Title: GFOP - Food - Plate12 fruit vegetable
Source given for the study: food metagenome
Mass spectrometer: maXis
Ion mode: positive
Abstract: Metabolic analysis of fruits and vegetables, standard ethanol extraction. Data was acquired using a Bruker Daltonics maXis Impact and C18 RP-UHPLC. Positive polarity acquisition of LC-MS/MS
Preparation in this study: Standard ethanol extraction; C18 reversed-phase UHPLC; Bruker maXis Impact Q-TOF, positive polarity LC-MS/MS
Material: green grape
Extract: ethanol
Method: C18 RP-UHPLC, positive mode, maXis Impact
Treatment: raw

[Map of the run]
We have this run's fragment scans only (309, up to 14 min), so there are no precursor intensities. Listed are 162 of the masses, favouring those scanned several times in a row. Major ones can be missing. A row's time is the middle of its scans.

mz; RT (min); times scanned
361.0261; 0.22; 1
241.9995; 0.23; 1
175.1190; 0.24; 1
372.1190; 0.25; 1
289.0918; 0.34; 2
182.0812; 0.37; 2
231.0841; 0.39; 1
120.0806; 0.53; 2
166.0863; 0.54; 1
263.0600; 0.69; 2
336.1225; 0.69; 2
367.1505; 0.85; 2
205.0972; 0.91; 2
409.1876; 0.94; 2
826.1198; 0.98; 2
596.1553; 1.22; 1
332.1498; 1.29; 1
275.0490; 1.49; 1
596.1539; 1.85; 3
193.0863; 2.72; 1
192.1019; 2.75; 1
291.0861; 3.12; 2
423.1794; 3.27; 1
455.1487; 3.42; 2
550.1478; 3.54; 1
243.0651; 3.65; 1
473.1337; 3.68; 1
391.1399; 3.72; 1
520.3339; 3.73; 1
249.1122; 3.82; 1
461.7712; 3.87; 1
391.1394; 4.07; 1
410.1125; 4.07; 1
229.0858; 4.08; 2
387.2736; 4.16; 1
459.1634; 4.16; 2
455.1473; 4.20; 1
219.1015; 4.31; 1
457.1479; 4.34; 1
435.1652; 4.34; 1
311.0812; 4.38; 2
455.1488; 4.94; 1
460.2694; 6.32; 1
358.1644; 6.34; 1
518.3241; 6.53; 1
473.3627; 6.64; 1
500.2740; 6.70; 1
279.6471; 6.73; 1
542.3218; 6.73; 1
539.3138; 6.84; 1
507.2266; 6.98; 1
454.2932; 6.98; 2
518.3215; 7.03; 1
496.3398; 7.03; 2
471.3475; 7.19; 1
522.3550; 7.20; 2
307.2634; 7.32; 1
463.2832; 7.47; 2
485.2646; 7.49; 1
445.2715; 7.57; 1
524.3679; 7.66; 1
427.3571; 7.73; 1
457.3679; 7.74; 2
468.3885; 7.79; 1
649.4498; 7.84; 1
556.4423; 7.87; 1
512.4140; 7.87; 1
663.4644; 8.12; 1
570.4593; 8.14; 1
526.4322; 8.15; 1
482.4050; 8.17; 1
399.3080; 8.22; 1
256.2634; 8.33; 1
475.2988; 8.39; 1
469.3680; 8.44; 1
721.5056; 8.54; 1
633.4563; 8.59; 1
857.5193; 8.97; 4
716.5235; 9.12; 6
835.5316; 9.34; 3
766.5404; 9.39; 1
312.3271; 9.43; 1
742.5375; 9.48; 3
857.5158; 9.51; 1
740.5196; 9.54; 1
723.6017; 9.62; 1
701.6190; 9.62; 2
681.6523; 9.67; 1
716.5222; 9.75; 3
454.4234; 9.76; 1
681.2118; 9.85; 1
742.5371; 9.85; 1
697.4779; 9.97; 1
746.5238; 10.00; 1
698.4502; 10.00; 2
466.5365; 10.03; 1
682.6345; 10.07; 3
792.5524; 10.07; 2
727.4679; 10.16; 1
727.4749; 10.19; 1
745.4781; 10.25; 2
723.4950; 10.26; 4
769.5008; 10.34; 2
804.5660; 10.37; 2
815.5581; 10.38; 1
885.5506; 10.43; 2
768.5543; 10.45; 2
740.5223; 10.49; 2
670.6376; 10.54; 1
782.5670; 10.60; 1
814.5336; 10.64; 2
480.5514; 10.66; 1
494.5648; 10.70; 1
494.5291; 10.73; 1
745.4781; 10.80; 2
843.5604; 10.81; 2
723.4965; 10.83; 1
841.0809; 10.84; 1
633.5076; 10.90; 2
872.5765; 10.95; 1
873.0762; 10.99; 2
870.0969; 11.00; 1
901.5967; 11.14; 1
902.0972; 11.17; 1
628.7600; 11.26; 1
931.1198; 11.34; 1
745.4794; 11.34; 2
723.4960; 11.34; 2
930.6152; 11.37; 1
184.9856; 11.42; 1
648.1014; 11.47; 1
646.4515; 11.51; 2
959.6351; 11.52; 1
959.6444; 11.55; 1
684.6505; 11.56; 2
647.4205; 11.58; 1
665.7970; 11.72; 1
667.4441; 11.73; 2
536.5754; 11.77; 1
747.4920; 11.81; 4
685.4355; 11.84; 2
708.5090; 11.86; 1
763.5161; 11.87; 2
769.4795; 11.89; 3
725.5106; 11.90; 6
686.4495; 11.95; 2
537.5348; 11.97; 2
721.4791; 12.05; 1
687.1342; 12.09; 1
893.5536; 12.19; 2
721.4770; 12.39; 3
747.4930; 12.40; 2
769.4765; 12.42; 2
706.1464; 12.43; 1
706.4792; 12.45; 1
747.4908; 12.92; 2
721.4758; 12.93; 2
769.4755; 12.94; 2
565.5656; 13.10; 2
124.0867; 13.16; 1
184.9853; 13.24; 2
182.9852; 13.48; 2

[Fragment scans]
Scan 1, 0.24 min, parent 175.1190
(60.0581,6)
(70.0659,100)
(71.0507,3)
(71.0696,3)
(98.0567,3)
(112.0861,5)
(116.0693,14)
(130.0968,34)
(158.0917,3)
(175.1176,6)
[M+H]+ of Arginine (C6H14N4O2); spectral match. C(N)(CCCNC(=N)N)C(=O)O.
Fragment ions:
- 70.0659: C4H8N+ loss of C2H7N3O2
- 112.0861: C5H10N3+ loss of CH5NO2
- 130.0968: C5H12N3O+ loss of CH3NO
- 158.0917: C6H12N3O2+ loss of NH3
- 175.1176: C6H15N4O2+ precursor

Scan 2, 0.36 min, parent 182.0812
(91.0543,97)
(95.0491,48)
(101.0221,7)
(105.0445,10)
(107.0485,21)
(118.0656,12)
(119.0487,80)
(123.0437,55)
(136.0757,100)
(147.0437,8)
Level 2: Tyrosine | C9H11NO3 | [M+H]+ | NC(Cc1ccc(O)cc1)C(=O)O.
Fragment ions:
- 91.0543: C7H7+ benzyl/tropylium
- 95.0491: C6H7O+ from *c1ccc(O)cc1
- 107.0485: C7H7O+ hydroxybenzyl
- 118.0656: C8H8N+ loss of CH2O2 + H2O
- 119.0487: C8H7O+ loss of CH5NO2
- 123.0437: C7H7O2+ loss of C2H5NO
- 136.0757: C8H10NO+ tyrosine immonium
- 147.0437: C9H7O2+ loss of H2O + NH3

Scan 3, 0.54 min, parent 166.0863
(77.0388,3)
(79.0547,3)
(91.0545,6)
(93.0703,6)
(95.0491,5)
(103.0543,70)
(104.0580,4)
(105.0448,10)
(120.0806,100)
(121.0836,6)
Neutral formula C9H11NO2 ([M+H]+); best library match Phenylalanine, SMILES C(N)(Cc1ccccc1)C(=O)O.
Fragment ions:
- 79.0547: C6H7+ from *c1ccccc1
- 91.0545: C7H7+ benzyl/tropylium
- 93.0703: C7H9+ from *Cc1ccccc1
- 95.0491: C6H7O+ loss of C3H5NO
- 103.0543: C8H7+ loss of CH5NO2
- 120.0806: C8H10N+ phenylalanine immonium

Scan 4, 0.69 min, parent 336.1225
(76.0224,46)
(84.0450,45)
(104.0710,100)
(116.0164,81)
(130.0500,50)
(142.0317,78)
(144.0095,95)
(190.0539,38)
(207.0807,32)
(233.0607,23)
[M+H]+ of C12H21N3O6S; probably Glutathione ethyl ester, CCOC(=O)CNC(=O)C(CS)NC(=O)CCC(N)C(=O)O or a near isomer. Class: Carboxylic acids and derivatives.
Fragment ions:
- 76.0224: C2H6NS+
- 84.0450: C4H6NO+
- 104.0710: C4H10NO2+
- 116.0164: C4H6NOS+
- 130.0500: C5H8NO3+
- 142.0317: C6H8NOS+ loss of C6H14N2O5
- 190.0539: C7H12NO3S+ loss of C5H10N2O3
- 233.0607: C11H11N3OS+•

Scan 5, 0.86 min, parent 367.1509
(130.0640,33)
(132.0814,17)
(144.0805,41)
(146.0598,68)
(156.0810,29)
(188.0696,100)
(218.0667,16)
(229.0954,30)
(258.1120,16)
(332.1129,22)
Likely 1-beta-D-Glucopyranosyl-L-tryptophan, NC(Cc1cn(C2OC(CO)C(O)C(O)C2O)c2ccccc12)C(=O)O (C17H22N2O7, [M+H]+).
Fragment ions:
- 130.0640: C9H8N+ indolylmethyl (quinolinium)
- 132.0814: C9H10N+
- 144.0805: C10H10N+
- 146.0598: C9H8NO+
- 156.0810: C11H10N+
- 188.0696: C11H10NO2+ loss of C6H13NO5
- 258.1120: C15H16NO3+ loss of C2H7NO4
- 332.1129: C17H18NO6+ loss of H2O + NH3
Possible structures for C17H22N2O7 [M+H]+ (probability):
- 1-beta-D-Glucopyranosyl-L-tryptophan, NC(Cc1cn(C2OC(CO)C(O)C(O)C2O)c2ccccc12)C(=O)O, p=71%
- Tryptophan 2-C-mannoside, NC(Cc1c(C2OC(CO)C(O)C(O)C2O)[nH]c2ccccc12)C(=O)O, p=9%
- none of these, p=20%

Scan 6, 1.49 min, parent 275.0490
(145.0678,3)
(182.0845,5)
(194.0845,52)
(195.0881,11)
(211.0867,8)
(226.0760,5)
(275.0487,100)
Ensulizole, O=S(=O)(O)c1ccc2nc(-c3ccccc3)[nH]c2c1; C13H10N2O3S, [M+H]+. No standard was run.
Fragment ions:
- 194.0845: C13H10N2+•
- 211.0867: C13H11N2O+ loss of O2S
- 275.0487: C13H11N2O3S+ precursor
Possible structures for C13H10N2O3S [M+H]+ (probability):
- Ensulizole, O=S(=O)(O)c1ccc2nc(-c3ccccc3)[nH]c2c1, p=91%
- none of these, p=9%

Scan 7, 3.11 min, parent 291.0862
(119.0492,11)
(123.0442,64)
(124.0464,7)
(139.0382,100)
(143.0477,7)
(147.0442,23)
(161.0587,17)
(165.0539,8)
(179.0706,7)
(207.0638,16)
[M+H]+, C15H14O6, Oc1cc(O)c2c(c1)OC(c1ccc(O)c(O)c1)C(O)C2, epicatechin [level 2] The spectrum does not separate it from 3`,4,4`,5,7-Pentahydroxyflavan (Oc1cc(O)c2c(c1)OC(c1ccc(O)c(O)c1)CC2O).
Fragment ions:
- 119.0492: C8H7O+ loss of C7H8O5
- 123.0442: C7H7O2+ loss of C8H8O4
- 139.0382: C7H7O3+ loss of C8H8O3
- 147.0442: C9H7O2+ loss of C6H8O4
- 161.0587: C10H9O2+ loss of C5H6O4
- 165.0539: C9H9O3+ loss of C6H6O3
- 179.0706: C10H11O3+ loss of C5H4O3

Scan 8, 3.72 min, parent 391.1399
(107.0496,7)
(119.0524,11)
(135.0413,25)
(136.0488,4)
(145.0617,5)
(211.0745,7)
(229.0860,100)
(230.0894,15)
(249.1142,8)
Neutral formula C20H22O8 ([M+H]+); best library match Piceid, SMILES OCC1OC(Oc2cc(O)cc(C=Cc3ccc(O)cc3)c2)C(O)C(O)C1O. Isomers are not excluded.
Fragment ions:
- 107.0496: C7H7O+
- 211.0745: C14H11O2+ loss of C6H12O6
- 229.0860: C14H13O3+ loss of C6H10O5

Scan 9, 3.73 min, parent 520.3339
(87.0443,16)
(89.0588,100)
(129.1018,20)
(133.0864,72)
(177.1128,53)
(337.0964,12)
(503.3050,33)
undecaethylene glycol, OCCOCCOCCOCCOCCOCCOCCOCCOCCOCCOCCO; C22H46O12, [M+NH4]+. No standard was run.
Fragment ions:
- 87.0443: C4H7O2+
- 89.0588: C4H9O2+ from *CCOCCO
- 133.0864: C6H13O3+ from *CCOCCOCCO
- 177.1128: C8H17O4+ from *CCOCCOCCOCCO
- 503.3050: C22H47O12+ loss of NH3
Possible structures for C22H46O12 [M+NH4]+ (probability):
- undecaethylene glycol, OCCOCCOCCOCCOCCOCCOCCOCCOCCOCCOCCO, p=94%
- none of these, p=6%

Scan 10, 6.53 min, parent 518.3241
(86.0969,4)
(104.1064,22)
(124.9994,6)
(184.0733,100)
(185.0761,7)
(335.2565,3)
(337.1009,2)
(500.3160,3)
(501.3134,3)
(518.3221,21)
Lipid: LPC 18:3 (C26H48NO7P, [M+H]+).
Fragment ions:
- 104.1064: C5H14NO+
- 124.9994: C2H6O4P+
- 184.0733: C5H15NO4P+
- 518.3221: C26H49NO7P+ precursor

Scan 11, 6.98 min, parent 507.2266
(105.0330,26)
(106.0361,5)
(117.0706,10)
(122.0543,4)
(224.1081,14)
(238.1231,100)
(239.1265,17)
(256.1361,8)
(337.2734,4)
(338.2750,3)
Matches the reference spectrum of Asperphenamate. Formula C32H30N2O4, ion [M+H]+, structure O=C(NC(COC(=O)C(Cc1ccccc1)NC(=O)c1ccccc1)Cc1ccccc1)c1ccccc1.
Fragment ions:
- 105.0330: C7H5O+ benzoyl
- 117.0706: C9H9+
- 238.1231: C16H16NO+ from *CC(Cc1ccccc1)NC(=O)c1ccccc1

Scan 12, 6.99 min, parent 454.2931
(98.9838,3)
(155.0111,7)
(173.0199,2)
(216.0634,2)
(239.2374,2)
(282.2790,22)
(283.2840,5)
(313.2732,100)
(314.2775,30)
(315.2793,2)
Fragments are those of a lysophosphatidylethanolamine. Mass fits LPE 16:0, C21H44NO7P, as [M+H]+.
Fragment ions:
- 155.0111: C3H8O5P+
- 282.2790: C18H36NO+ loss of C3H9O6P
- 313.2732: C19H37O3+ loss of C2H8NO4P

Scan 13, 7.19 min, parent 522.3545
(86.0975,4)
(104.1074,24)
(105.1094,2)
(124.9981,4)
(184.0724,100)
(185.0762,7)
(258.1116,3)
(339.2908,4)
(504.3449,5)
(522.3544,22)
Fragments are those of a lysophosphatidylcholine. Mass fits LPC 18:1, C26H52NO7P, as [M+H]+.
Fragment ions:
- 104.1074: C5H14NO+
- 184.0724: C5H15NO4P+
- 504.3449: C26H51NO6P+ loss of H2O
- 522.3544: C26H53NO7P+ precursor

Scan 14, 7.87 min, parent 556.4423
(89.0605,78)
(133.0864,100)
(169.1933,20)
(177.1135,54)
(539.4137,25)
[M+NH4]+ of C28H58O9; probably Octaethylene glycol monododecyl ether, CCCCCCCCCCCCOCCOCCOCCOCCOCCOCCOCCOCCO or a near isomer. This scan alone may not settle the call.
Fragment ions:
- 89.0605: C4H9O2+
- 133.0864: C6H13O3+
- 539.4137: C28H59O9+ loss of NH3

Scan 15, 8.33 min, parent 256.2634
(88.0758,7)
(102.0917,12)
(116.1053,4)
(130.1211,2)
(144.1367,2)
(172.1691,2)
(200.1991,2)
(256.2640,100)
[M+H]+ of C16H33NO; probably Palmitamide, CCCCCCCCCCCCCCCC(N)=O or a near isomer. Class: Fatty Acyls.
Fragment ions:
- 88.0758: C4H10NO+ loss of C12H24
- 102.0917: C5H12NO+ loss of C11H22
- 172.1691: C10H22NO+ loss of C6H12
- 256.2640: C16H34NO+ precursor

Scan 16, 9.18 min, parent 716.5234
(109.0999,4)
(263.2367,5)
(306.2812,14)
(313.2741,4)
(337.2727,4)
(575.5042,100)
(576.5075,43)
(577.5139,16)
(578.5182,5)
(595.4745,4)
Fragments are those of a phosphatidylethanolamine. Mass fits PE 34:2, C39H74NO8P, as [M+H]+. Sum composition; the individual chains are not resolved.
Fragment ions:
- 263.2367: C18H31O+
- 337.2727: C21H37O3+
- 575.5042: C37H67O4+ loss of C2H8NO4P

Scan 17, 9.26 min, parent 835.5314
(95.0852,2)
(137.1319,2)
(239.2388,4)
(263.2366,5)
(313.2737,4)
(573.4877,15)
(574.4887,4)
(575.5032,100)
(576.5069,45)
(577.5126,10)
A weak lead: PI 34:2, C43H79O13P, [M+H]+.
Fragment ions:
- 263.2366: C18H31O+
- 313.2737: C19H37O3+
- 573.4877: C37H65O4+
- 575.5032: C37H67O4+

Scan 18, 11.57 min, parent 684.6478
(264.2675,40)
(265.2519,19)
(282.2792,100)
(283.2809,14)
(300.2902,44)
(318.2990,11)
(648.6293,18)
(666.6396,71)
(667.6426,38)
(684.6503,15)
A weak lead: Cer 42:0;O4, C42H85NO5, [M+H]+.
Fragment ions:
- 264.2675: C18H34N+
- 265.2519: C18H33O+
- 282.2792: C18H36NO+
- 300.2902: C18H38NO2+
- 318.2990: C18H40NO3+
- 648.6293: C42H82NO3+ loss of 2 H2O
- 666.6396: C42H84NO4+ loss of H2O
- 684.6503: C42H86NO5+ precursor

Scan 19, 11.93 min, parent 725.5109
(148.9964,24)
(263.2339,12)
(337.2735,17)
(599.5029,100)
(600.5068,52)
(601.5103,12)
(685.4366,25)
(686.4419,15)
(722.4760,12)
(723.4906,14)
[M+H]+ of C41H73O8P; a weak lead is CCCCCC=CCC=CCCCCCCCC(=O)OCC(COP(=O)(O)OCC)OC(=O)CCCCCCCC=CCC=CCCCCC or something close to it.

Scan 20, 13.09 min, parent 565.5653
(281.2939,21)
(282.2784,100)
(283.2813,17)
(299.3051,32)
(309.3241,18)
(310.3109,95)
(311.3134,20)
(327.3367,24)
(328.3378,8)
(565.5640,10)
[M+H]+ of C36H72N2O2; a weak lead is N-[2-(hexadecanoylamino)ethyl]octadecanamide, CCCCCCCCCCCCCCCCCC(=O)NCCNC(=O)CCCCCCCCCCCCCCC or something close to it.
Fragment ions:
- 281.2939: C18H37N2+
- 282.2784: C18H36NO+
- 299.3051: C18H39N2O+
- 310.3109: C20H40NO+
- 327.3367: C20H43N2O+
- 565.5640: C36H73N2O2+ precursor

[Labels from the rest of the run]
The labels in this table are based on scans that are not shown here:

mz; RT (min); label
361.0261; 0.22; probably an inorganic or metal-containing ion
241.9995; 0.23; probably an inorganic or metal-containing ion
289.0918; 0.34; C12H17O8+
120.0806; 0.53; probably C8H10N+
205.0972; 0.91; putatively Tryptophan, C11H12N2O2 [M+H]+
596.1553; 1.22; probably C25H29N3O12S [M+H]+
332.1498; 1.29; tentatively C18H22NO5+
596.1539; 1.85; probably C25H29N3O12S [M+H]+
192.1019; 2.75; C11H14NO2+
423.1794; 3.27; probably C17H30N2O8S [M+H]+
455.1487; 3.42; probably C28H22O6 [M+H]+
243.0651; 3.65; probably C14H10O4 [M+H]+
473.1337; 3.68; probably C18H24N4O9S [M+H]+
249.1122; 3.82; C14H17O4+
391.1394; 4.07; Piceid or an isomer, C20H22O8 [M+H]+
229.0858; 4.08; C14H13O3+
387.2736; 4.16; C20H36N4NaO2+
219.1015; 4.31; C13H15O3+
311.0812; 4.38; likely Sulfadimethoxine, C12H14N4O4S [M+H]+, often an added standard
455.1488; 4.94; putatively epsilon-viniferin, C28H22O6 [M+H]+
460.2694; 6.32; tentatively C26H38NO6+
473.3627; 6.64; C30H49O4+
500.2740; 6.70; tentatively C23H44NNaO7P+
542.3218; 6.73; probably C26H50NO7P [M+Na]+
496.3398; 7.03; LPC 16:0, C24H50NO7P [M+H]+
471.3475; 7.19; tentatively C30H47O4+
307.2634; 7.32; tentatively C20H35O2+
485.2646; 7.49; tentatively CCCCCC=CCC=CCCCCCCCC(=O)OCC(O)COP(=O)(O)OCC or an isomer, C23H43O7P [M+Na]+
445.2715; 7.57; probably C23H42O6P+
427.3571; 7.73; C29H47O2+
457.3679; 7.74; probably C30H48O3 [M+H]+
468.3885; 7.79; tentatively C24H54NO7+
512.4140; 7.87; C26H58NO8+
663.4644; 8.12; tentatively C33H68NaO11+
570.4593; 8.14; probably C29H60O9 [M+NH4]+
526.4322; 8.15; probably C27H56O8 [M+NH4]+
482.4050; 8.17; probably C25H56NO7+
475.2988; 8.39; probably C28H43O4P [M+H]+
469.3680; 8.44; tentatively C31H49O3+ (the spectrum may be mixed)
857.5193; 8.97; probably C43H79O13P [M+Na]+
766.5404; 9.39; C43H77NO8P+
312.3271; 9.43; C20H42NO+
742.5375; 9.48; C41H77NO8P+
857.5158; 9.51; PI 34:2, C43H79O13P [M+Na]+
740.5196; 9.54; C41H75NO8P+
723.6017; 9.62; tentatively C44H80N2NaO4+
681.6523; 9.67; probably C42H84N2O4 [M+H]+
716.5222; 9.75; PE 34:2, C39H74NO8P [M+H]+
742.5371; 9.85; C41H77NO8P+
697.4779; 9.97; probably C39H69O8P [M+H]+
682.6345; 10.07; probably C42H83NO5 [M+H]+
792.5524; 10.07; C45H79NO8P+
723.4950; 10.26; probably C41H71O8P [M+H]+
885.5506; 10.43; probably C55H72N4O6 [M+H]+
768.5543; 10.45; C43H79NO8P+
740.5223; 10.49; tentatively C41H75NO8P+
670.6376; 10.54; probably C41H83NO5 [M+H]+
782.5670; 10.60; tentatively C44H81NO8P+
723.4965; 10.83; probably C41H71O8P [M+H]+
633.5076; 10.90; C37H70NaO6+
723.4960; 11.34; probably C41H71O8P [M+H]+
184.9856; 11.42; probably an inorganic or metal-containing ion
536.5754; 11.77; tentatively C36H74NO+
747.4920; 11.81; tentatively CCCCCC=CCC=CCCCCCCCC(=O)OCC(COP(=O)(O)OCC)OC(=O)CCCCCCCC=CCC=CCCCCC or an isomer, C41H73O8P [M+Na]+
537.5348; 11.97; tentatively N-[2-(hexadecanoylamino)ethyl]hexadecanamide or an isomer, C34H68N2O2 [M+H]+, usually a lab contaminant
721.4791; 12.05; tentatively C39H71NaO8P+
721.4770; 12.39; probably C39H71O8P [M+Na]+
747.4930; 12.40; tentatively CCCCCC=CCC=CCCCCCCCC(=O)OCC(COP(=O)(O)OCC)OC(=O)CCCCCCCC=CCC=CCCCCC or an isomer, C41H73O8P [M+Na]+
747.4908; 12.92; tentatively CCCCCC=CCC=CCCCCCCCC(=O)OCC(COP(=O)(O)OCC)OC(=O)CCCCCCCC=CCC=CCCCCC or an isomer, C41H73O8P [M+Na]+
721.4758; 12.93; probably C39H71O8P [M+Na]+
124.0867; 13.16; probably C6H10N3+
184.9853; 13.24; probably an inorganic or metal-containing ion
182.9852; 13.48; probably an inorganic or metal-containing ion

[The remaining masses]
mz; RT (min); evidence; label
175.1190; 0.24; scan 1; putatively Arginine, C6H14N4O2 [M+H]+
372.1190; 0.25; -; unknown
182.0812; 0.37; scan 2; putatively Tyrosine, C9H11NO3 [M+H]+
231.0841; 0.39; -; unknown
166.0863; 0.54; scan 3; putatively Phenylalanine, C9H11NO2 [M+H]+
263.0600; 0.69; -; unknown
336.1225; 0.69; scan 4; likely Glutathione ethyl ester or an isomer, C12H21N3O6S [M+H]+
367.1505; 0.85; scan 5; likely 1-beta-D-Glucopyranosyl-L-tryptophan, C17H22N2O7 [M+H]+
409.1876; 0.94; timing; probably [2M+H]+ of the molecule that gives 205.0972 (putatively Tryptophan)
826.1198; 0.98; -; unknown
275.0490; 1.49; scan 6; Ensulizole, C13H10N2O3S [M+H]+, usually a lab contaminant
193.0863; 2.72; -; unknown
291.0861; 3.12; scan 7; putatively epicatechin or an isomer, C15H14O6 [M+H]+
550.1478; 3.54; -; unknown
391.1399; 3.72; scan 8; putatively Piceid or an isomer, C20H22O8 [M+H]+
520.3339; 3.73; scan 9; undecaethylene glycol, C22H46O12 [M+NH4]+, usually a lab contaminant
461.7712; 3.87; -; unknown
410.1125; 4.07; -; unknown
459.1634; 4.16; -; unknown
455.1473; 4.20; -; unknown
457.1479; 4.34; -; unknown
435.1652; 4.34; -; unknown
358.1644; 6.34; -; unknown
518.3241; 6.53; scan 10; LPC 18:3, C26H48NO7P [M+H]+
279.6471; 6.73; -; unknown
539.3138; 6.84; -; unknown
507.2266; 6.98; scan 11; putatively Asperphenamate, C32H30N2O4 [M+H]+
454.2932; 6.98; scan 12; LPE 16:0, C21H44NO7P [M+H]+
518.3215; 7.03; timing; probably [M+Na]+ of the molecule that gives 496.3398 (LPC 16:0)
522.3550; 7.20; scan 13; LPC 18:1, C26H52NO7P [M+H]+
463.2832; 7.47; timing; probably [M+H]+ of the molecule that gives 485.2646 (tentatively CCCCCC=CCC=CCCCCCCCC(=O)OCC(O)COP(=O)(O)OCC or an isomer)
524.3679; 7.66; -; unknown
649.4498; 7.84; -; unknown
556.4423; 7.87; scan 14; likely Octaethylene glycol monododecyl ether or an isomer, C28H58O9 [M+NH4]+, usually a lab contaminant
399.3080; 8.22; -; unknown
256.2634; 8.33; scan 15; likely Palmitamide or an isomer, C16H33NO [M+H]+, usually a lab contaminant
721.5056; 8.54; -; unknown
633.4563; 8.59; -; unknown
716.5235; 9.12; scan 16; PE 34:2, C39H74NO8P [M+H]+
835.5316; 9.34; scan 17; tentatively PI 34:2, C43H79O13P [M+H]+
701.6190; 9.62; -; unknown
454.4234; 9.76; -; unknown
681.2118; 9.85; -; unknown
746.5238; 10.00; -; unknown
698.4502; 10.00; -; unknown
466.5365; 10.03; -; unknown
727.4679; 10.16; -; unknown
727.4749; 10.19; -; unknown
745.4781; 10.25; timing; probably [M+Na]+ of the molecule that gives 723.4950 (C41H71O8P)
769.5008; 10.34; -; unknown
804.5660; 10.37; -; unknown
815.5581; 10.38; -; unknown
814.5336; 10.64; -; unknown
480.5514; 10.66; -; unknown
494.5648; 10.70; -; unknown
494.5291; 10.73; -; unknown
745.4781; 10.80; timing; probably [M+Na]+ of the molecule that gives 723.4965 (C41H71O8P)
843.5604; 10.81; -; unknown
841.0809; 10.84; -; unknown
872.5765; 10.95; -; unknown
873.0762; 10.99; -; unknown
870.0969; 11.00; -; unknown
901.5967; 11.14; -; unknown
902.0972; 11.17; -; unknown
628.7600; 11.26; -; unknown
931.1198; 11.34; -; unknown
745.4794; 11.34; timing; probably [M+Na]+ of the molecule that gives 723.4960 (C41H71O8P)
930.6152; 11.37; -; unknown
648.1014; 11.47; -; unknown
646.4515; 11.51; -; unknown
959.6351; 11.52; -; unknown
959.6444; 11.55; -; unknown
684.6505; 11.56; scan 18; tentatively Cer 42:0;O4, C42H85NO5 [M+H]+
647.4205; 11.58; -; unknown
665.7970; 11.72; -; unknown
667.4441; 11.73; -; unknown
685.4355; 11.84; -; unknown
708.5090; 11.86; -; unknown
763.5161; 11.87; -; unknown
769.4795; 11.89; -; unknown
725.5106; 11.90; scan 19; tentatively CCCCCC=CCC=CCCCCCCCC(=O)OCC(COP(=O)(O)OCC)OC(=O)CCCCCCCC=CCC=CCCCCC or an isomer, C41H73O8P [M+H]+
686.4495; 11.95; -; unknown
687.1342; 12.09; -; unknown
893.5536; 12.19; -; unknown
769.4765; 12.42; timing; probably [M+2Na-H]+ of the molecule that gives 747.4930 (C41H73O8P)
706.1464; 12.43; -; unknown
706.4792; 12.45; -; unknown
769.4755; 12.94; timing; probably [M+2Na-H]+ of the molecule that gives 747.4908 (C41H73O8P)
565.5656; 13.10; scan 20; tentatively N-[2-(hexadecanoylamino)ethyl]octadecanamide or an isomer, C36H72N2O2 [M+H]+, usually a lab contaminant

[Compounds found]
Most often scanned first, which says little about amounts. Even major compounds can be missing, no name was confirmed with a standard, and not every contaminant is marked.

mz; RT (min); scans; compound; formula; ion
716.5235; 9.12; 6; PE 34:2; C39H74NO8P; [M+H]+
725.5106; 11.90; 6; tentatively CCCCCC=CCC=CCCCCCCCC(=O)OCC(COP(=O)(O)OCC)OC(=O)CCCCCCCC=CCC=CCCCCC or an isomer; C41H73O8P; [M+H]+
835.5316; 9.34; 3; tentatively PI 34:2; C43H79O13P; [M+H]+
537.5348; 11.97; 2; tentatively N-[2-(hexadecanoylamino)ethyl]hexadecanamide or an isomer, usually a lab contaminant; C34H68N2O2; [M+H]+
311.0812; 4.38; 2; likely Sulfadimethoxine, often an added standard; C12H14N4O4S; [M+H]+
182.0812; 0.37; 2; putatively Tyrosine; C9H11NO3; [M+H]+
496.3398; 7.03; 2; LPC 16:0; C24H50NO7P; [M+H]+
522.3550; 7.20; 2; LPC 18:1; C26H52NO7P; [M+H]+
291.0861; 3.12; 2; putatively epicatechin or an isomer; C15H14O6; [M+H]+
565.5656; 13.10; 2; tentatively N-[2-(hexadecanoylamino)ethyl]octadecanamide or an isomer, usually a lab contaminant; C36H72N2O2; [M+H]+
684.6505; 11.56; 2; tentatively Cer 42:0;O4; C42H85NO5; [M+H]+
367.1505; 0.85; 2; likely 1-beta-D-Glucopyranosyl-L-tryptophan; C17H22N2O7; [M+H]+
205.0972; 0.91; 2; putatively Tryptophan; C11H12N2O2; [M+H]+
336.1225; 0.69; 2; likely Glutathione ethyl ester or an isomer; C12H21N3O6S; [M+H]+
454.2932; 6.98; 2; LPE 16:0; C21H44NO7P; [M+H]+
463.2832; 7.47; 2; tentatively CCCCCC=CCC=CCCCCCCCC(=O)OCC(O)COP(=O)(O)OCC or an isomer; C23H43O7P; probably [M+H]+
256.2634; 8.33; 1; likely Palmitamide or an isomer, usually a lab contaminant; C16H33NO; [M+H]+
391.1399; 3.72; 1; putatively Piceid or an isomer; C20H22O8; [M+H]+
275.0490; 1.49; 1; Ensulizole, usually a lab contaminant; C13H10N2O3S; [M+H]+
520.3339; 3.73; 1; undecaethylene glycol, usually a lab contaminant; C22H46O12; [M+NH4]+
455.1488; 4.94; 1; putatively epsilon-viniferin; C28H22O6; [M+H]+
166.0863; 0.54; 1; putatively Phenylalanine; C9H11NO2; [M+H]+
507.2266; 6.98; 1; putatively Asperphenamate; C32H30N2O4; [M+H]+
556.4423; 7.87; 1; likely Octaethylene glycol monododecyl ether or an isomer, usually a lab contaminant; C28H58O9; [M+NH4]+
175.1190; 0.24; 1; putatively Arginine; C6H14N4O2; [M+H]+
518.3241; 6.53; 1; LPC 18:3; C26H48NO7P; [M+H]+